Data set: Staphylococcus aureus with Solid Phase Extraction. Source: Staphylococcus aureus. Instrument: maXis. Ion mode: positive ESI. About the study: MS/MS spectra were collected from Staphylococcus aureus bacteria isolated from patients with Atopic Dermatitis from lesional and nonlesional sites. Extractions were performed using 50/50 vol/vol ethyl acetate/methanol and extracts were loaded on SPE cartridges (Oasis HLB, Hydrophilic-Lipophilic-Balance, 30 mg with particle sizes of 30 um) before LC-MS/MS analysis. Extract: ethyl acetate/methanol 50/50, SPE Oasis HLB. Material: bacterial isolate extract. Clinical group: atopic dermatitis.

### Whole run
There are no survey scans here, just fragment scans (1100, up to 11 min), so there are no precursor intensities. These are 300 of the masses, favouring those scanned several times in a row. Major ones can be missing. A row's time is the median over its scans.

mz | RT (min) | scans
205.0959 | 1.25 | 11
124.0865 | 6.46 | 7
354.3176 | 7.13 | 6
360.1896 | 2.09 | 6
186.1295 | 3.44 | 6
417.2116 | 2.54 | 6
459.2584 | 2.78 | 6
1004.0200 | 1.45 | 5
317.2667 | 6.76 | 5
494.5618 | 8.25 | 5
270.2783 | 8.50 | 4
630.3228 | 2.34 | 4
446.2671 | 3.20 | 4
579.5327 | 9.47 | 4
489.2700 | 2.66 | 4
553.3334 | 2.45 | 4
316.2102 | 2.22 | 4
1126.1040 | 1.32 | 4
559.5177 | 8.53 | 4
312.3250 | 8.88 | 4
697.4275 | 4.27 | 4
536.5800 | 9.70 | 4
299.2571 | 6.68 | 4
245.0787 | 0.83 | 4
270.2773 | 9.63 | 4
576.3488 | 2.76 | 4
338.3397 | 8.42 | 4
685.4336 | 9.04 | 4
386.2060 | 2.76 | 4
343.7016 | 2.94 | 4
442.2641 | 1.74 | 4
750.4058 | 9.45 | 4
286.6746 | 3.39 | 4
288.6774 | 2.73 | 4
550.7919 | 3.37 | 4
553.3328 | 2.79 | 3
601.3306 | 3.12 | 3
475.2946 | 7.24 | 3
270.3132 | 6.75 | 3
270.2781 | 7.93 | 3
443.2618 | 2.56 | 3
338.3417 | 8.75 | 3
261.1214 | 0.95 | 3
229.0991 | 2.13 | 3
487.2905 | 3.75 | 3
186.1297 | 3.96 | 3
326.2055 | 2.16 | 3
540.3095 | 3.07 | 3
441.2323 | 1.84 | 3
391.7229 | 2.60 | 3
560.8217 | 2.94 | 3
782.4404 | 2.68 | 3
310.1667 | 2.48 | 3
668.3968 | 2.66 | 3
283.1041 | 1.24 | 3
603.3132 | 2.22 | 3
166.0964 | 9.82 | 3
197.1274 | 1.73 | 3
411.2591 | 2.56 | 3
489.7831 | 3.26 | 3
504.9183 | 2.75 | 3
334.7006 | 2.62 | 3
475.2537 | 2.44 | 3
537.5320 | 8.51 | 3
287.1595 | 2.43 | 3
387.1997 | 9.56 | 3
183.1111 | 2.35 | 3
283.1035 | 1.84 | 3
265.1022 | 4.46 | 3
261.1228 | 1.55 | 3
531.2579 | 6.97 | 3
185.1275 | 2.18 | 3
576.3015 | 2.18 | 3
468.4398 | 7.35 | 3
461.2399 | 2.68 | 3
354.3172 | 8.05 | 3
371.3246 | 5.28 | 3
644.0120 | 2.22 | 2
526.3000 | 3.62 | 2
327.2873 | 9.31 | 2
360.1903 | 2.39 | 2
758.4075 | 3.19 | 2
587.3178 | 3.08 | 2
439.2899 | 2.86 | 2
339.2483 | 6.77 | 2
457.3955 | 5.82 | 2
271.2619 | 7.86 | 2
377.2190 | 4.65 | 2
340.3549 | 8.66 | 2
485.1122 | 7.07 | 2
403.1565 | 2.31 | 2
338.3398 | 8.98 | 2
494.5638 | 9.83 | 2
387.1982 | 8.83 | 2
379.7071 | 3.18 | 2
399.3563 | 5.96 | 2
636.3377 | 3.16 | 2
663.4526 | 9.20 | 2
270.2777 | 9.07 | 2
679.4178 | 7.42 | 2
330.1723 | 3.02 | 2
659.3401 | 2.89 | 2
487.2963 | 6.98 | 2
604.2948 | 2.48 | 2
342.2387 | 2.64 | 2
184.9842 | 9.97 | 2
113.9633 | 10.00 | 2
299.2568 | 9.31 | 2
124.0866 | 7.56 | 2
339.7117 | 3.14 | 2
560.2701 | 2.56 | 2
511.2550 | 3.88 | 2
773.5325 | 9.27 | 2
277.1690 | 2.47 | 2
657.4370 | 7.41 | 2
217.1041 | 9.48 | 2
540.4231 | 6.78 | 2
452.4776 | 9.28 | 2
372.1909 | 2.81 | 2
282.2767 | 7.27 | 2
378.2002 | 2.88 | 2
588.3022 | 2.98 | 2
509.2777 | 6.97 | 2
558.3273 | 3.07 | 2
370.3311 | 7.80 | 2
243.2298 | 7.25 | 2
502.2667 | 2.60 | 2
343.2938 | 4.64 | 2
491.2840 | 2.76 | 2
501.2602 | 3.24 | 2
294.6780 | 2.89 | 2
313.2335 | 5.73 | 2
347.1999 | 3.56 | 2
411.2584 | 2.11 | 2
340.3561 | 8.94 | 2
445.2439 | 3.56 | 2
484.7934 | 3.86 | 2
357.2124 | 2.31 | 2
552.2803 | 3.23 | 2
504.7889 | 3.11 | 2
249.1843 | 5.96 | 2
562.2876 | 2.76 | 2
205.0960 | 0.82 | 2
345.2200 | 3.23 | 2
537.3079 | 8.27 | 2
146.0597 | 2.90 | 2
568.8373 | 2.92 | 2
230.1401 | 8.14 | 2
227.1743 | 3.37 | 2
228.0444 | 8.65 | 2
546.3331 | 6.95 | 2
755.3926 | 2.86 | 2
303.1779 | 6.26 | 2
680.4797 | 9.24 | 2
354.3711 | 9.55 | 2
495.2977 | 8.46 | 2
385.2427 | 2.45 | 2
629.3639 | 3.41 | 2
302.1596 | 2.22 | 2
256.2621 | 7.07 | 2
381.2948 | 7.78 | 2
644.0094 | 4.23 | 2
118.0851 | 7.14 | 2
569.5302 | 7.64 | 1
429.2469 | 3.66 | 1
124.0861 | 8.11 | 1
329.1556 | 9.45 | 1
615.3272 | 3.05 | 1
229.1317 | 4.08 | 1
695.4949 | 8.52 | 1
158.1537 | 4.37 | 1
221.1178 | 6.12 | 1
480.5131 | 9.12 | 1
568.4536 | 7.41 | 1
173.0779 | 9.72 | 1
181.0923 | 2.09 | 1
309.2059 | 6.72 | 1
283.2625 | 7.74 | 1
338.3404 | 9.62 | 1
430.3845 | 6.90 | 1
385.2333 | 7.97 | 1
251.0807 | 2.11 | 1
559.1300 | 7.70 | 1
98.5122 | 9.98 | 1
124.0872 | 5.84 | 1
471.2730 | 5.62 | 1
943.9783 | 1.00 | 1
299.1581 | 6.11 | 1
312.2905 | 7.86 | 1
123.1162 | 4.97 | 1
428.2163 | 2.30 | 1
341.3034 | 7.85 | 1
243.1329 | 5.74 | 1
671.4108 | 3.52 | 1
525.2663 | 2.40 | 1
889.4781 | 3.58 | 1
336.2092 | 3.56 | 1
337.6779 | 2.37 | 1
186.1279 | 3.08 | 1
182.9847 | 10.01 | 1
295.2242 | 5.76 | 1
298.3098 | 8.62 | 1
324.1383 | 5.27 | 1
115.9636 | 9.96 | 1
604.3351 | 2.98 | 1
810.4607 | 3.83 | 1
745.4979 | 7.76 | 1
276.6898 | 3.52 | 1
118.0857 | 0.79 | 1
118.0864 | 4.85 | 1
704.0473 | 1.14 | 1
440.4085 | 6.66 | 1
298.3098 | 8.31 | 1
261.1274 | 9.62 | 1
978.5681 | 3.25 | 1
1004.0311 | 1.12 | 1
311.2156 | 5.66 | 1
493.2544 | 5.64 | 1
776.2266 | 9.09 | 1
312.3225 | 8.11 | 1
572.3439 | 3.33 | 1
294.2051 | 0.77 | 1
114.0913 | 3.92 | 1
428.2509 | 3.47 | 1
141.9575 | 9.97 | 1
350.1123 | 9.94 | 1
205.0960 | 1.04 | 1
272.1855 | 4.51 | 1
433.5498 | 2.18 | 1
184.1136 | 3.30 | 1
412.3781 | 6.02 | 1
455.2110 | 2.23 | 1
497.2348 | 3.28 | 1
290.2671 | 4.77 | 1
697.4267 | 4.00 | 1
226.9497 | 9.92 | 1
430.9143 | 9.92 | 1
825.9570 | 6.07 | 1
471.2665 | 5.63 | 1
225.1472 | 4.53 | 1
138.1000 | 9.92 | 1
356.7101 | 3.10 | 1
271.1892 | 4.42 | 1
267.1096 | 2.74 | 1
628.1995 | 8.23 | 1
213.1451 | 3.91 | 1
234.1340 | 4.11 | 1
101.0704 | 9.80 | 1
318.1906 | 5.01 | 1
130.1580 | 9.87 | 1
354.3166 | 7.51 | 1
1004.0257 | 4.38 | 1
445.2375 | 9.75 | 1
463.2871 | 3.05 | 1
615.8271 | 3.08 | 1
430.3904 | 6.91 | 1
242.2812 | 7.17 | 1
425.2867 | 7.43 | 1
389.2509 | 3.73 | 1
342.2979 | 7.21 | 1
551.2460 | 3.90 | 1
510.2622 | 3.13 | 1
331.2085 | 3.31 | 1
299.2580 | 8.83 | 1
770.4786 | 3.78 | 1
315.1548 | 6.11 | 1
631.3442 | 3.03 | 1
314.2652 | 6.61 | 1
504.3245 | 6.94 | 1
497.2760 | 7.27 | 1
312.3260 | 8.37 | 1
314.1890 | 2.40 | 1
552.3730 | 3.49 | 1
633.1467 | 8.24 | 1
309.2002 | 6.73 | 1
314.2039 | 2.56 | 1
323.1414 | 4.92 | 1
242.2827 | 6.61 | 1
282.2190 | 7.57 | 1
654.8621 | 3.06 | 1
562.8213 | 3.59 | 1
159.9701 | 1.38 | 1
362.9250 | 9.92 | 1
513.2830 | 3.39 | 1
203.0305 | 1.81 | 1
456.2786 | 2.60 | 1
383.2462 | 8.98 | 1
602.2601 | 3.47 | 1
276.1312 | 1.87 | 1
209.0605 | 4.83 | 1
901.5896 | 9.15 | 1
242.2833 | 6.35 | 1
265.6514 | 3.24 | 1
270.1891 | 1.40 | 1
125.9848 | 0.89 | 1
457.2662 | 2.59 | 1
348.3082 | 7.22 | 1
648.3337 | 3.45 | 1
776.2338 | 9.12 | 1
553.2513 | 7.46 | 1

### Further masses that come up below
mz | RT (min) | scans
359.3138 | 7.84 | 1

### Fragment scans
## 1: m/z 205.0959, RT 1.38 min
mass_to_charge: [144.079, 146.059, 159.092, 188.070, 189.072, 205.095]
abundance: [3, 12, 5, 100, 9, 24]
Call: C11H12N2O2, seen as [M+H]+. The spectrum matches Tryptophan, NC(Cc1c[nH]c2ccccc12)C(=O)O (MSI level 2). Could also be O=C(O)CNCc1c[nH]c2ccccc12.

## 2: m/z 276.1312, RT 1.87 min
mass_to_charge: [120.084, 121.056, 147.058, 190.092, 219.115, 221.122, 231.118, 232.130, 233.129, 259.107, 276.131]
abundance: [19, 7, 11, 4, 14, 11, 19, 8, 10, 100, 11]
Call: Tentatively Cyclo(S-Phe-S-Gln), NC(=O)CCC1NC(=O)C(Cc2ccccc2)NC1=O or a related isomer (C14H17N3O3, [M+H]+). This scan alone may not settle the call. Confidence 0.56.

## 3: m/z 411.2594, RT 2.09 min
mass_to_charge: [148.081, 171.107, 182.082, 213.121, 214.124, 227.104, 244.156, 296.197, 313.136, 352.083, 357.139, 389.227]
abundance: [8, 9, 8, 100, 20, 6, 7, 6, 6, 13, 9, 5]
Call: Likely CC(C)C(N)C(=O)NC(C(=O)N1CCCC1C(=O)N1CCCC1C(=O)O)C(C)C or a close isomer (C20H34N4O5, [M+H]+). This scan alone may not settle the call. Confidence 0.73.

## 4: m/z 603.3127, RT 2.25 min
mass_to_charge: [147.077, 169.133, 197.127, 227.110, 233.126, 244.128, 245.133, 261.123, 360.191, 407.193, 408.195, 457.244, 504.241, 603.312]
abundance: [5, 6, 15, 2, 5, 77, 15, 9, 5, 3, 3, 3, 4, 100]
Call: Likely CC(C)C(N)C(=O)N1CCCC1C(=O)NC(Cc1ccc(O)cc1)C(=O)N1CCCC1C(=O)NC(CCC(N)=O)C(=O)O or a close isomer (C29H42N6O8, [M+H]+). Confidence 0.75.

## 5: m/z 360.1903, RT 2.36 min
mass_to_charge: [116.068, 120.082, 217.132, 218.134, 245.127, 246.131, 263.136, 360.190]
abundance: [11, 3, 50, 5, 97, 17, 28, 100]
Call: Fragment formulas: 245.127 C14H17N2O2+, 217.132 C13H17N2O+. Likely Pro-Phe-Pro, O=C(NC(Cc1ccccc1)C(=O)N1CCCC1C(=O)O)C1CCCN1 or a close isomer (C19H25N3O4, [M+H]+). Confidence 0.71.

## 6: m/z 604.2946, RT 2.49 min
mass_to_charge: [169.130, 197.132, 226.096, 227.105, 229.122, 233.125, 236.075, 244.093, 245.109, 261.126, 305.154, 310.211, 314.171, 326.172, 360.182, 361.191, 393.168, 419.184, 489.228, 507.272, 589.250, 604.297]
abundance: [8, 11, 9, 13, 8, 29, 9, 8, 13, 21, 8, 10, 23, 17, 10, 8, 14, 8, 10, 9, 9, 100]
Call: Tentatively beta-casochemotide-1, CC(C)C(NC(=O)C1CCCN1C(=O)C(N)Cc1ccc(O)cc1)C(=O)NC(CCC(=O)O)C(=O)N1CCCC1C(=O)O or a related isomer (C29H41N5O9, [M+H]+). Confidence 0.64. Likely class: Polypeptides. This scan alone may not settle the call.

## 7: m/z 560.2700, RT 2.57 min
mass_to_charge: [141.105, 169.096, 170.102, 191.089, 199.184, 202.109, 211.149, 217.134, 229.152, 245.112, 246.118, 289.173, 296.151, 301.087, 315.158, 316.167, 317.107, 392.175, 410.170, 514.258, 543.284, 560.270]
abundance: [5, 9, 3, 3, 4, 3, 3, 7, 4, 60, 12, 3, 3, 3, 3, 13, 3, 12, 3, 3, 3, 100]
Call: Likely CC(N)C(=O)N1CCCC1C(=O)NC(Cc1ccccc1)C(=O)N1CCCC1C(=O)NC(CCC(=O)O)C(=O)O or a close isomer (C27H37N5O8, [M+H]+). This scan alone may not settle the call. Confidence 0.73.

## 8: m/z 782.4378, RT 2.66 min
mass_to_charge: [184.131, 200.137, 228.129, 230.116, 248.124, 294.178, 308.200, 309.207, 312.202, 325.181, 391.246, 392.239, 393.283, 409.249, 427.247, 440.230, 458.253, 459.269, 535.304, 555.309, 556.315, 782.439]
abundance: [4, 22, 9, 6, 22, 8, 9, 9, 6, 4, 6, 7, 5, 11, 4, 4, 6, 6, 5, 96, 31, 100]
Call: Tentatively CCC(C)C(NC(=O)C(N)CC(N)=O)C(=O)N1CCCC1C(=O)N1CCCC1C(=O)NC(CC(C)C)C(=O)NC(C(=O)NC(CCC(N)=O)C(=O)O)C(C)O or a related isomer (C35H59N9O11, [M+H]+). Confidence 0.51.
Ranked candidates for C35H59N9O11 [M+H]+:
0.25 CCC(C)C(NC(=O)C(N)CC(N)=O)C(=O)N1CCCC1C(=O)N1CCCC1C(=O)NC(CC(C)C)C(=O)NC(C(=O)NC(CCC(N)=O)C(=O)O)C(C)O
0.75 other

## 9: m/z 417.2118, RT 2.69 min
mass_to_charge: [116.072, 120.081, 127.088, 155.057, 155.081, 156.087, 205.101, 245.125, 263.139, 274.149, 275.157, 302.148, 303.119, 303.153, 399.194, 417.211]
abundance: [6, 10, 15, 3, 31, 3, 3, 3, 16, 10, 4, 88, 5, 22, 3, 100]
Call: Ion C21H29N4O5+, likely [M+H]+ of C21H28N4O5; structure open. Confidence 0.98.
Ranked candidates for C21H28N4O5 [M+H]+:
0.16 NCC(=O)N1CCCC1C(=O)NC(Cc1ccccc1)C(=O)N1CCCC1C(=O)O (in silico)
0.84 other

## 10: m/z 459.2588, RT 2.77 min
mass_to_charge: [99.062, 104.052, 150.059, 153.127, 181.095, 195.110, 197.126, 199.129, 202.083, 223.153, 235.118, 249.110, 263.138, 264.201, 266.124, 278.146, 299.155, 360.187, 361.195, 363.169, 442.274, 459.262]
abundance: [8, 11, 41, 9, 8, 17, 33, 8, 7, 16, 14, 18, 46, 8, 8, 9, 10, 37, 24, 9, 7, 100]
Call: Ion C24H35N4O5+, likely [M+H]+ of C24H34N4O5; structure open. Confidence 0.92. Likely class: Polypeptides. This scan alone may not settle the call.
Ranked candidates for C24H34N4O5 [M+H]+:
0.21 CC(C)C(N)C(=O)N1CCCC1C(=O)N1CCCC1C(=O)NC(Cc1ccccc1)C(=O)O (in silico)
0.79 other

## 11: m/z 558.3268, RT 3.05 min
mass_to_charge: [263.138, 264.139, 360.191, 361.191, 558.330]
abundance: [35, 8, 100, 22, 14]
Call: Likely CC(C)C(N)C(=O)NC(C(=O)N1CCCC1C(=O)N1CCCC1C(=O)NC(Cc1ccccc1)C(=O)O)C(C)C or a close isomer (C29H43N5O6, [M+H]+). Confidence 0.77.

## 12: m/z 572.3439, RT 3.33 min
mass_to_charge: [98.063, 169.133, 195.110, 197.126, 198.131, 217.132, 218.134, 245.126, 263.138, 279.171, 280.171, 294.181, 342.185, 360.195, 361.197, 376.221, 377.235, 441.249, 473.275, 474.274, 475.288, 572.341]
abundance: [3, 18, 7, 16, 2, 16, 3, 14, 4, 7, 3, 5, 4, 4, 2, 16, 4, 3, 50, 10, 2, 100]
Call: Tentatively CC(C)CC(NC(=O)C(Cc1ccccc1)NC(=O)C1CCCN1C(=O)C1CCCN1C(=O)C(N)C(C)C)C(=O)O or a related isomer (C30H45N5O6, [M+H]+). Confidence 0.54.

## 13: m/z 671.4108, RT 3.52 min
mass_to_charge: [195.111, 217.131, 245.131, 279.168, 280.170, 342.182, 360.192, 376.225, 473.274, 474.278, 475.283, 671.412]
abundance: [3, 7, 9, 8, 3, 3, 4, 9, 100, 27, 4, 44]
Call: Tentatively CC(C)CC(NC(=O)C(Cc1ccccc1)NC(=O)C1CCCN1C(=O)C1CCCN1C(=O)C(NC(=O)C(N)C(C)C)C(C)C)C(=O)O or a related isomer (C35H54N6O7, [M+H]+). Confidence 0.58.

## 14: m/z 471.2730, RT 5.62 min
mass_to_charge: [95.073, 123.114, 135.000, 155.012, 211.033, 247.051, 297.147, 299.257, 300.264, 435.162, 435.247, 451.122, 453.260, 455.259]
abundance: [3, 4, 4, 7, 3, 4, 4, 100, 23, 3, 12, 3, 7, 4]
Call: Peaks explained: 453.260 C21H42O8P+, 435.247 C21H40O7P+, 299.257 C18H35O3+, 297.147 C12H26O6P+. Likely the lipid LPG 15:0 (C21H43O9P, [M+H]+). Confidence 0.86.

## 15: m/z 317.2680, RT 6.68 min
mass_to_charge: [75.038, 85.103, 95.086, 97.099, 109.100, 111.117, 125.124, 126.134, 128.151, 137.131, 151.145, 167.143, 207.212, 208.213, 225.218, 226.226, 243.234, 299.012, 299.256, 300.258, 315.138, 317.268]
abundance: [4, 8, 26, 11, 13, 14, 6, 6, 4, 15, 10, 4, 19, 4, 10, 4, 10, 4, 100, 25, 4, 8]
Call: C18H36O4, [M+H]+: MG 15:0 or an isomer (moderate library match). Branching and the place of the chain on the backbone are not determined.

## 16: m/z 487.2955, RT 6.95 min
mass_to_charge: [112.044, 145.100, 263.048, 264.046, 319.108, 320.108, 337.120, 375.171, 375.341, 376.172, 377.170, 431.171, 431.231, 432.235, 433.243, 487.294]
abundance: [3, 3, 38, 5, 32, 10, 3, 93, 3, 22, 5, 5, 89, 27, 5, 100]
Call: Mass differences fit C4H8 to 431.231. Assigned ions: 431.231 C25H36O4P+, 375.171 C21H28O4P+, 319.108 C17H20O4P+. [M+H]+ of C29H43O4P; best candidate, uncertain: CC(C)(C)c1cc2c(c(C(C)(C)C)c1)OP(=O)(O)Oc1c(cc(C(C)(C)C)cc1C(C)(C)C)C2. Confidence 0.56.
Ranked candidates for C29H43O4P [M+H]+:
0.56 CC(C)(C)c1cc2c(c(C(C)(C)C)c1)OP(=O)(O)Oc1c(cc(C(C)(C)C)cc1C(C)(C)C)C2
0.03 COP1(=O)Oc2c(cc(C(C)(C)C)cc2C(C)(C)C)-c2cc(C(C)(C)C)cc(C(C)(C)C)c2O1
0.03 CC(C)(C)c1cc(C(C)(C)C)c2cc1Cc1cc(c(C(C)(C)C)cc1C(C)(C)C)OP(=O)(O)O2
0.38 other

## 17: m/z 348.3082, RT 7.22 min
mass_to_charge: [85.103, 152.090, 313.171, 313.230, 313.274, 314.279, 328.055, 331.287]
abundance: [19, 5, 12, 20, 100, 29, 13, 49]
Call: Assigned product ions: 331.287 C19H39O4+, 313.274 C19H37O3+. Tentatively the lipid MG 16:0 (C19H38O4, [M+NH4]+). Confidence 0.52.

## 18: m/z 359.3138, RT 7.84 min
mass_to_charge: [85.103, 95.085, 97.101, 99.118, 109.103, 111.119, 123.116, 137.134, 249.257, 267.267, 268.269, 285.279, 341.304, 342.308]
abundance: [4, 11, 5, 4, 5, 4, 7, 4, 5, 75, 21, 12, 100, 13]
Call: Mass differences fit H2O to 341.304. Likely the lipid MG 18:0 (C21H42O4, [M+H]+). Confidence 0.75.

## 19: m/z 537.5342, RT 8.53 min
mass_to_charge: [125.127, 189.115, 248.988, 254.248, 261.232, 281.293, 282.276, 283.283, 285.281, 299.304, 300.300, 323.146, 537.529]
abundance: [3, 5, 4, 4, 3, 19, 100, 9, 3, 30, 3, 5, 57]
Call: Tentatively N-[2-(hexadecanoylamino)ethyl]hexadecanamide, CCCCCCCCCCCCCCCC(=O)NCCNC(=O)CCCCCCCCCCCCCCC or a related isomer (C34H68N2O2, [M+H]+). Confidence 0.69.

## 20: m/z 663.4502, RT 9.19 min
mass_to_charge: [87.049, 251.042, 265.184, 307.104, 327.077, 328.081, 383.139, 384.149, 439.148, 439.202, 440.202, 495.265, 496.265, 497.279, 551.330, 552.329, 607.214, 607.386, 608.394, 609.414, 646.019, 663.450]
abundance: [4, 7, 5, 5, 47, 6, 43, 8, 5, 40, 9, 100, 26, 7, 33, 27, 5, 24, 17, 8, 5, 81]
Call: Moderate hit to Tris(2,4-di-tert-butylphenyl)phosphate, CC(C)(C)c1ccc(OP(=O)(Oc2ccc(C(C)(C)C)cc2C(C)(C)C)Oc2ccc(C(C)(C)C)cc2C(C)(C)C)c(C(C)(C)C)c1; C42H63O4P as [M+H]+. The formula is firmer than the structure.

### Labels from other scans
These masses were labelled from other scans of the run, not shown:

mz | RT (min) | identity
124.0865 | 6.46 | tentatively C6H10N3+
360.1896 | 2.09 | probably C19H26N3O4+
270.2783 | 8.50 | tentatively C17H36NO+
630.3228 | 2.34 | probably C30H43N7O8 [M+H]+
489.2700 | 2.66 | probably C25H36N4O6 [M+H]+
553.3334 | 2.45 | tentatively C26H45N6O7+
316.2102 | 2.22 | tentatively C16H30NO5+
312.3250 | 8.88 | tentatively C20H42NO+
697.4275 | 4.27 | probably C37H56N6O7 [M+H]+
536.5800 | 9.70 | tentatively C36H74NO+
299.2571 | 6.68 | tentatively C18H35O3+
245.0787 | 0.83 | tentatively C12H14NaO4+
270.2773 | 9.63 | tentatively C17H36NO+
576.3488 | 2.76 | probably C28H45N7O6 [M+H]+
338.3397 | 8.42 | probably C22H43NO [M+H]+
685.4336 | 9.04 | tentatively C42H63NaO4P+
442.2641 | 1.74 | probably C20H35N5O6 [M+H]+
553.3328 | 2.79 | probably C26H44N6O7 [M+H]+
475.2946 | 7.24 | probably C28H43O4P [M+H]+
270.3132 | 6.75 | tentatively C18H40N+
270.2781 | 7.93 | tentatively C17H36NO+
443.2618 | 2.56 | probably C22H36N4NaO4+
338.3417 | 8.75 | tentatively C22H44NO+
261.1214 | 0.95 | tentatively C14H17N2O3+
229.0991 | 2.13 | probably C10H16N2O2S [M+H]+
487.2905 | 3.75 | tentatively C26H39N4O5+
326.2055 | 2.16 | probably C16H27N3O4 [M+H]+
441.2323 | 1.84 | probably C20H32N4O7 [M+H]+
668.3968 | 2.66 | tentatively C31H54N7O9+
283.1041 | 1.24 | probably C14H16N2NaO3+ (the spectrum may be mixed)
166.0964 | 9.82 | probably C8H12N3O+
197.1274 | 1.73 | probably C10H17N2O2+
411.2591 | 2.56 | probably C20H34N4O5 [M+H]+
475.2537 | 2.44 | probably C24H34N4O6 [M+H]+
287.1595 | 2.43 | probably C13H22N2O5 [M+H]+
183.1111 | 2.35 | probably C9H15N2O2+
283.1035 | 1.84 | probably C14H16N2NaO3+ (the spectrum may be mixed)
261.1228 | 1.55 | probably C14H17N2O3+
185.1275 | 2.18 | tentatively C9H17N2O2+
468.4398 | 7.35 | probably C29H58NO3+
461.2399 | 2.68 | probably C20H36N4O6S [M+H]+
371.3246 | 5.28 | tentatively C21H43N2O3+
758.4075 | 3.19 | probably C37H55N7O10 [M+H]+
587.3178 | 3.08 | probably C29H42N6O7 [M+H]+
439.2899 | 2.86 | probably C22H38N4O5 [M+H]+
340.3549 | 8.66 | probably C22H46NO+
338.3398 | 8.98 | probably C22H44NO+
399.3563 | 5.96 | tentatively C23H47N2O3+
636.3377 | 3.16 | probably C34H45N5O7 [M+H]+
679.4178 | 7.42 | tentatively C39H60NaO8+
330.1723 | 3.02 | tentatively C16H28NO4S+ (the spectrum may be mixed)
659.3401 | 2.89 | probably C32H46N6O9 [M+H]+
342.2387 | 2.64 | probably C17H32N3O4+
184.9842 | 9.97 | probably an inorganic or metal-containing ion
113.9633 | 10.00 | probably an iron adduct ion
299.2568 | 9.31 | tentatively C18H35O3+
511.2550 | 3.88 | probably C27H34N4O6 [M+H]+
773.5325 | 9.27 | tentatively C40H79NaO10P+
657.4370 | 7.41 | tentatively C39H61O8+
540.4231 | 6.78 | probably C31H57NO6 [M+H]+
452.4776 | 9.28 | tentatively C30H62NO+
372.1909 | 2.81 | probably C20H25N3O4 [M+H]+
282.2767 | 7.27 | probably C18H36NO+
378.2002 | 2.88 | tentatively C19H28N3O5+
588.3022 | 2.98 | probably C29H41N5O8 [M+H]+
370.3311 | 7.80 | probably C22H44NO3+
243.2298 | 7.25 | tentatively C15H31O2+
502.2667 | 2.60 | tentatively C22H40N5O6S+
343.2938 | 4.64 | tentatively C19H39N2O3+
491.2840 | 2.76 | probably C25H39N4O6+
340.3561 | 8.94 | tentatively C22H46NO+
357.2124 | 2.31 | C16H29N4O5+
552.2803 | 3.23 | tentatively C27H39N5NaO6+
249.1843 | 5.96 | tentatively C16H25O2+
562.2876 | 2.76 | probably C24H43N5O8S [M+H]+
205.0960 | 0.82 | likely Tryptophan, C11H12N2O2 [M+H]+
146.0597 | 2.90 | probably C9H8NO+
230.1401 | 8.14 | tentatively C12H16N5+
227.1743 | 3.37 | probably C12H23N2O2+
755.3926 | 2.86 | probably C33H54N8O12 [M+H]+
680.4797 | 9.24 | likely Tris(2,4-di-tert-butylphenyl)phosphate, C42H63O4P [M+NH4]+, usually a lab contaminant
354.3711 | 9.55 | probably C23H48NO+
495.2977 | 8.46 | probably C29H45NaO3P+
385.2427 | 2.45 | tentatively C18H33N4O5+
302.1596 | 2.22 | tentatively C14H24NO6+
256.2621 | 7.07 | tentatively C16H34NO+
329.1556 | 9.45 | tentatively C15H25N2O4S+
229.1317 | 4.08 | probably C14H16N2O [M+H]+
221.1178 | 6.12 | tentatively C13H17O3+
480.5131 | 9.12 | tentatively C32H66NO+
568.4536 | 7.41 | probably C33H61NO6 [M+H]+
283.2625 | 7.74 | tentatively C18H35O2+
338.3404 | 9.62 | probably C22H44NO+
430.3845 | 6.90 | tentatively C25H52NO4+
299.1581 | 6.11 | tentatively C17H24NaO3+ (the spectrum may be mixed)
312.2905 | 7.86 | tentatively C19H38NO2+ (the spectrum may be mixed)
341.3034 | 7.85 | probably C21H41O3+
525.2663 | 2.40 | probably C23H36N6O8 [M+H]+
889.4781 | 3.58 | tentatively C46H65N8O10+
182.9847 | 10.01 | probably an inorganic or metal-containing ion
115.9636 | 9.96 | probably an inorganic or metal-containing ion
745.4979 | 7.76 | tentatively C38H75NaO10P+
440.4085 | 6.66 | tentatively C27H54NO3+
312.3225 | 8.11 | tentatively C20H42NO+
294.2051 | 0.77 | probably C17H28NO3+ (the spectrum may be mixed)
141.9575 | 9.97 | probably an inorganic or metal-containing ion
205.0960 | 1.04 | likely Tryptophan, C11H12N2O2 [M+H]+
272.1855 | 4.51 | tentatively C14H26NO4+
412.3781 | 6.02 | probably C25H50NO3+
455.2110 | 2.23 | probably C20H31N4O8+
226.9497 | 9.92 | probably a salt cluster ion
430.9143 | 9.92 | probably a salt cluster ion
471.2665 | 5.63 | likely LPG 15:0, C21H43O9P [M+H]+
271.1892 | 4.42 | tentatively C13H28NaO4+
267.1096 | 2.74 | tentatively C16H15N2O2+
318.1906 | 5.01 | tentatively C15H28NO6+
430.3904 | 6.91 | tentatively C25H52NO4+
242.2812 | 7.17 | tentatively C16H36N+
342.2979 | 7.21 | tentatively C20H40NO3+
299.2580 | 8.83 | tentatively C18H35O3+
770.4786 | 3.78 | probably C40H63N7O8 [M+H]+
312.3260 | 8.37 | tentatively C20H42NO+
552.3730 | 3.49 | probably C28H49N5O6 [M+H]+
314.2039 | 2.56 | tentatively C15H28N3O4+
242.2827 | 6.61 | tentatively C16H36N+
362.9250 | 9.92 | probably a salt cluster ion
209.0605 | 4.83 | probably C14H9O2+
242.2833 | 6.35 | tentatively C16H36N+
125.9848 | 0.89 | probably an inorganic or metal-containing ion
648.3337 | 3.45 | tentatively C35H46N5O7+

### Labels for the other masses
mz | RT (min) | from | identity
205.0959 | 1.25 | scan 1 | putatively Tryptophan or an isomer, C11H12N2O2 [M+H]+
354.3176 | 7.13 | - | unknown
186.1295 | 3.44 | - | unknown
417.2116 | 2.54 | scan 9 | probably C21H28N4O5 [M+H]+
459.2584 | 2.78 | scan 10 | probably C24H34N4O5 [M+H]+
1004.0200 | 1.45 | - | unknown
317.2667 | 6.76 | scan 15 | tentatively MG 15:0 or an isomer, C18H36O4 [M+H]+
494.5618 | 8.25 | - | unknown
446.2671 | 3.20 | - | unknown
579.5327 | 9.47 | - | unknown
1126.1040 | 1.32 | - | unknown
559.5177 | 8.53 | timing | probably [M+Na]+ of the molecule that gives 537.5320 (tentatively N-[2-(hexadecanoylamino)ethyl]hexadecanamide or an isomer), usually a lab contaminant
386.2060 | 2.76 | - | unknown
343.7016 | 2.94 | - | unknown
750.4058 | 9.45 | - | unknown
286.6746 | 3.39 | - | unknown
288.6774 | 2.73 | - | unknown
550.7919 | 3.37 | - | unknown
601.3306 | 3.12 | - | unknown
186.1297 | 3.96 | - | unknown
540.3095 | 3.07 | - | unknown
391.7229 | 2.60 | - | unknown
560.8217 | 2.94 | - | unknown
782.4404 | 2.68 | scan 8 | tentatively CCC(C)C(NC(=O)C(N)CC(N)=O)C(=O)N1CCCC1C(=O)N1CCCC1C(=O)NC(CC(C)C)C(=O)NC(C(=O)NC(CCC(N)=O)C(=O)O)C(C)O or an isomer, C35H59N9O11 [M+H]+
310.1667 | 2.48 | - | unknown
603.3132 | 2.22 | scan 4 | likely CC(C)C(N)C(=O)N1CCCC1C(=O)NC(Cc1ccc(O)cc1)C(=O)N1CCCC1C(=O)NC(CCC(N)=O)C(=O)O or an isomer, C29H42N6O8 [M+H]+
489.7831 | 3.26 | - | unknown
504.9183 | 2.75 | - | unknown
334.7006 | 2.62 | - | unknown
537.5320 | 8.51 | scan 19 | tentatively N-[2-(hexadecanoylamino)ethyl]hexadecanamide or an isomer, C34H68N2O2 [M+H]+, usually a lab contaminant
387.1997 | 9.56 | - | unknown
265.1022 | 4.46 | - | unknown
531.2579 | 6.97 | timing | probably [M+2Na-H]+ of the molecule that gives 487.2963 (C29H43O4P), usually a lab contaminant
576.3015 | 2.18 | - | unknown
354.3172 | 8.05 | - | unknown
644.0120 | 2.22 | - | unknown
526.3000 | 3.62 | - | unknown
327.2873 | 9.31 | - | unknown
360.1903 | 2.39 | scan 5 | likely Pro-Phe-Pro or an isomer, C19H25N3O4 [M+H]+
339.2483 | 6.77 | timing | probably [M+Na]+ of the molecule that gives 317.2667 (tentatively MG 15:0 or an isomer)
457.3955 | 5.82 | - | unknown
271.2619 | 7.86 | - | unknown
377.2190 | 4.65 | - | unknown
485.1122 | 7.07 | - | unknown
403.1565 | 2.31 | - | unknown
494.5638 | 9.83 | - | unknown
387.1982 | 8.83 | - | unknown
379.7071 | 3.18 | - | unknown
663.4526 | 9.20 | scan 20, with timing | probably [M+H]+ of the molecule that gives 680.4797 (likely Tris(2,4-di-tert-butylphenyl)phosphate), usually a lab contaminant
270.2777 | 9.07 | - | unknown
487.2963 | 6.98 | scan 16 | tentatively CC(C)(C)c1cc2c(c(C(C)(C)C)c1)OP(=O)(O)Oc1c(cc(C(C)(C)C)cc1C(C)(C)C)C2, C29H43O4P [M+H]+, usually a lab contaminant
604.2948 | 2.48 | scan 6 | tentatively beta-casochemotide-1 or an isomer, C29H41N5O9 [M+H]+
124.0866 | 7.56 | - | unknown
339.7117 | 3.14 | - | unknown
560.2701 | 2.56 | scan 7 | likely CC(N)C(=O)N1CCCC1C(=O)NC(Cc1ccccc1)C(=O)N1CCCC1C(=O)NC(CCC(=O)O)C(=O)O or an isomer, C27H37N5O8 [M+H]+
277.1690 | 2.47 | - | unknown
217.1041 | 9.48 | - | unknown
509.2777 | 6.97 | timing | probably [M+Na]+ of the molecule that gives 487.2963 (C29H43O4P), usually a lab contaminant
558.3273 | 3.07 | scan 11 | likely CC(C)C(N)C(=O)NC(C(=O)N1CCCC1C(=O)N1CCCC1C(=O)NC(Cc1ccccc1)C(=O)O)C(C)C or an isomer, C29H43N5O6 [M+H]+
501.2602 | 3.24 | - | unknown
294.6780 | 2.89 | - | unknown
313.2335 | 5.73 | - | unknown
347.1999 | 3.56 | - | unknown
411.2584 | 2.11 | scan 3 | likely CC(C)C(N)C(=O)NC(C(=O)N1CCCC1C(=O)N1CCCC1C(=O)O)C(C)C or an isomer, C20H34N4O5 [M+H]+
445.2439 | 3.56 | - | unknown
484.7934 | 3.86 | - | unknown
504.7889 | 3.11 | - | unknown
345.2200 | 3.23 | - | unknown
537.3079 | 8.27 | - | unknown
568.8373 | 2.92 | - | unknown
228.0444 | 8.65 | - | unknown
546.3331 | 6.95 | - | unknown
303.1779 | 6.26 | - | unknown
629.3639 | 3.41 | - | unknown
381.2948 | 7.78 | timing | probably [M+Na]+ of the molecule that gives 359.3138 (likely MG 18:0)
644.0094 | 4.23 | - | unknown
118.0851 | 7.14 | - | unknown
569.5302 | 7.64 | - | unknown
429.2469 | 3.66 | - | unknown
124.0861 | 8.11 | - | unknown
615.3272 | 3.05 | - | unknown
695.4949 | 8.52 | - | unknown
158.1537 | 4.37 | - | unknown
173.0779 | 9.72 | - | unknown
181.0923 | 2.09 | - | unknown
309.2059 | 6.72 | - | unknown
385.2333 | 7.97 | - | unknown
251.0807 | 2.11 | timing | probably [M+Na]+ of the molecule that gives 229.0991 (C10H16N2O2S)
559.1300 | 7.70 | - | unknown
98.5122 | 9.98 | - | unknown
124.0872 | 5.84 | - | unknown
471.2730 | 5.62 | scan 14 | likely LPG 15:0, C21H43O9P [M+H]+
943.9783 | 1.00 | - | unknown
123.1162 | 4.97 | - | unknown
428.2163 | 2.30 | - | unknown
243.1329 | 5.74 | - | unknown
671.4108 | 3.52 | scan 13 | tentatively CC(C)CC(NC(=O)C(Cc1ccccc1)NC(=O)C1CCCN1C(=O)C1CCCN1C(=O)C(NC(=O)C(N)C(C)C)C(C)C)C(=O)O or an isomer, C35H54N6O7 [M+H]+
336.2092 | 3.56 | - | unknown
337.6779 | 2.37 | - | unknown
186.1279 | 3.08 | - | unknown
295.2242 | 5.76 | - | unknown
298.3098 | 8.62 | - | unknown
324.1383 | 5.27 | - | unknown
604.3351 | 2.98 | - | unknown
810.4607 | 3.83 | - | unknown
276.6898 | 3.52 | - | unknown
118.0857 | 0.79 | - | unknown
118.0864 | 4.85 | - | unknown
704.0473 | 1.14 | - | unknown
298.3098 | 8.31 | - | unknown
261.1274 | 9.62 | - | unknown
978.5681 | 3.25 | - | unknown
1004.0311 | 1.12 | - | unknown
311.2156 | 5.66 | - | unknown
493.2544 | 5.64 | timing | probably [M+Na]+ of the molecule that gives 471.2730 (likely LPG 15:0)
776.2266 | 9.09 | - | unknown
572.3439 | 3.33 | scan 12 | tentatively CC(C)CC(NC(=O)C(Cc1ccccc1)NC(=O)C1CCCN1C(=O)C1CCCN1C(=O)C(N)C(C)C)C(=O)O or an isomer, C30H45N5O6 [M+H]+
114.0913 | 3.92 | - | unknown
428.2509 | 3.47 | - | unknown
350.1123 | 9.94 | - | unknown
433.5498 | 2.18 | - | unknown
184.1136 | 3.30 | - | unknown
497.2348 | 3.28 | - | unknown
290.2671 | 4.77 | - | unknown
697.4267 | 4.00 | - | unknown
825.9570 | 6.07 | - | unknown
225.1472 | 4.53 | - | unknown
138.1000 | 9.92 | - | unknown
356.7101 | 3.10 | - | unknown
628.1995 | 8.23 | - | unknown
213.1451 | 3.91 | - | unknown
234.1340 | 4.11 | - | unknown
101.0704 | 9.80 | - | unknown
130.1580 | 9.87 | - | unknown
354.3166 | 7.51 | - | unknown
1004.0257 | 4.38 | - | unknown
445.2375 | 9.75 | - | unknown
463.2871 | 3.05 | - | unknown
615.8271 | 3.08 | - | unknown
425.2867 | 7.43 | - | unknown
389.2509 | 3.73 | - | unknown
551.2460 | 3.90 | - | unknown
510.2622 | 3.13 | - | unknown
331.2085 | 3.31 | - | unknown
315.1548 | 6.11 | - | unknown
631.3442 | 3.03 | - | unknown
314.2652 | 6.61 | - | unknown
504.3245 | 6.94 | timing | probably [M+NH4]+ of the molecule that gives 487.2963 (C29H43O4P), usually a lab contaminant
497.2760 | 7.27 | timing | probably [M+Na]+ of the molecule that gives 475.2946 (C28H43O4P)
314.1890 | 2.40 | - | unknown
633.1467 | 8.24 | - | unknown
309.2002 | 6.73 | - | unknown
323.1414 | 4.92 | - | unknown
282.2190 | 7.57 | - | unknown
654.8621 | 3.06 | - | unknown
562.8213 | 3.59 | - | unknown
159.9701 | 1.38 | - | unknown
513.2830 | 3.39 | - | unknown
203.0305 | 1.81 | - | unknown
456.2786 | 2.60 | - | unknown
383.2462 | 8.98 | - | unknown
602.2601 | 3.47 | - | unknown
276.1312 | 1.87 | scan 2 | tentatively Cyclo(S-Phe-S-Gln) or an isomer, C14H17N3O3 [M+H]+
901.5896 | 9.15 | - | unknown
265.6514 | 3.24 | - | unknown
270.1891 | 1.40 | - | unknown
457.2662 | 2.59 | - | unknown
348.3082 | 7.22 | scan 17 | tentatively MG 16:0, C19H38O4 [M+NH4]+
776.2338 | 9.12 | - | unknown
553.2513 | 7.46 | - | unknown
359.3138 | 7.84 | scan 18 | likely MG 18:0, C21H42O4 [M+H]+

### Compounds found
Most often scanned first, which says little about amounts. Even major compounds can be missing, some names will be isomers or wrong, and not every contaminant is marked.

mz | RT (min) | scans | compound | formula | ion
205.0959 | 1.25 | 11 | putatively Tryptophan or an isomer | C11H12N2O2 | [M+H]+
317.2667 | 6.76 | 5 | tentatively MG 15:0 or an isomer | C18H36O4 | [M+H]+
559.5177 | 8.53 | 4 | tentatively N-[2-(hexadecanoylamino)ethyl]hexadecanamide or an isomer, usually a lab contaminant | C34H68N2O2 | probably [M+Na]+
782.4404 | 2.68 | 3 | tentatively CCC(C)C(NC(=O)C(N)CC(N)=O)C(=O)N1CCCC1C(=O)N1CCCC1C(=O)NC(CC(C)C)C(=O)NC(C(=O)NC(CCC(N)=O)C(=O)O)C(C)O or an isomer | C35H59N9O11 | [M+H]+
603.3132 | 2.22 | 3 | likely CC(C)C(N)C(=O)N1CCCC1C(=O)NC(Cc1ccc(O)cc1)C(=O)N1CCCC1C(=O)NC(CCC(N)=O)C(=O)O or an isomer | C29H42N6O8 | [M+H]+
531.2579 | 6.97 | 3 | tentatively CC(C)(C)c1cc2c(c(C(C)(C)C)c1)OP(=O)(O)Oc1c(cc(C(C)(C)C)cc1C(C)(C)C)C2, usually a lab contaminant | C29H43O4P | probably [M+2Na-H]+
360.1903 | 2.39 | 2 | likely Pro-Phe-Pro or an isomer | C19H25N3O4 | [M+H]+
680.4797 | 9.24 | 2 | likely Tris(2,4-di-tert-butylphenyl)phosphate, usually a lab contaminant | C42H63O4P | [M+NH4]+
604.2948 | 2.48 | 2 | tentatively beta-casochemotide-1 or an isomer | C29H41N5O9 | [M+H]+
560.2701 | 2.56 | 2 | likely CC(N)C(=O)N1CCCC1C(=O)NC(Cc1ccccc1)C(=O)N1CCCC1C(=O)NC(CCC(=O)O)C(=O)O or an isomer | C27H37N5O8 | [M+H]+
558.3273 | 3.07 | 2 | likely CC(C)C(N)C(=O)NC(C(=O)N1CCCC1C(=O)N1CCCC1C(=O)NC(Cc1ccccc1)C(=O)O)C(C)C or an isomer | C29H43N5O6 | [M+H]+
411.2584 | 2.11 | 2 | likely CC(C)C(N)C(=O)NC(C(=O)N1CCCC1C(=O)N1CCCC1C(=O)O)C(C)C or an isomer | C20H34N4O5 | [M+H]+
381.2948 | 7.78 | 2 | likely MG 18:0 | C21H42O4 | probably [M+Na]+
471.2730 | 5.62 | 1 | likely LPG 15:0 | C21H43O9P | [M+H]+
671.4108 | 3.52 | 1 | tentatively CC(C)CC(NC(=O)C(Cc1ccccc1)NC(=O)C1CCCN1C(=O)C1CCCN1C(=O)C(NC(=O)C(N)C(C)C)C(C)C)C(=O)O or an isomer | C35H54N6O7 | [M+H]+
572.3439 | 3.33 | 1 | tentatively CC(C)CC(NC(=O)C(Cc1ccccc1)NC(=O)C1CCCN1C(=O)C1CCCN1C(=O)C(N)C(C)C)C(=O)O or an isomer | C30H45N5O6 | [M+H]+
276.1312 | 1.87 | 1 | tentatively Cyclo(S-Phe-S-Gln) or an isomer | C14H17N3O3 | [M+H]+
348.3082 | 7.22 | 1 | tentatively MG 16:0 | C19H38O4 | [M+NH4]+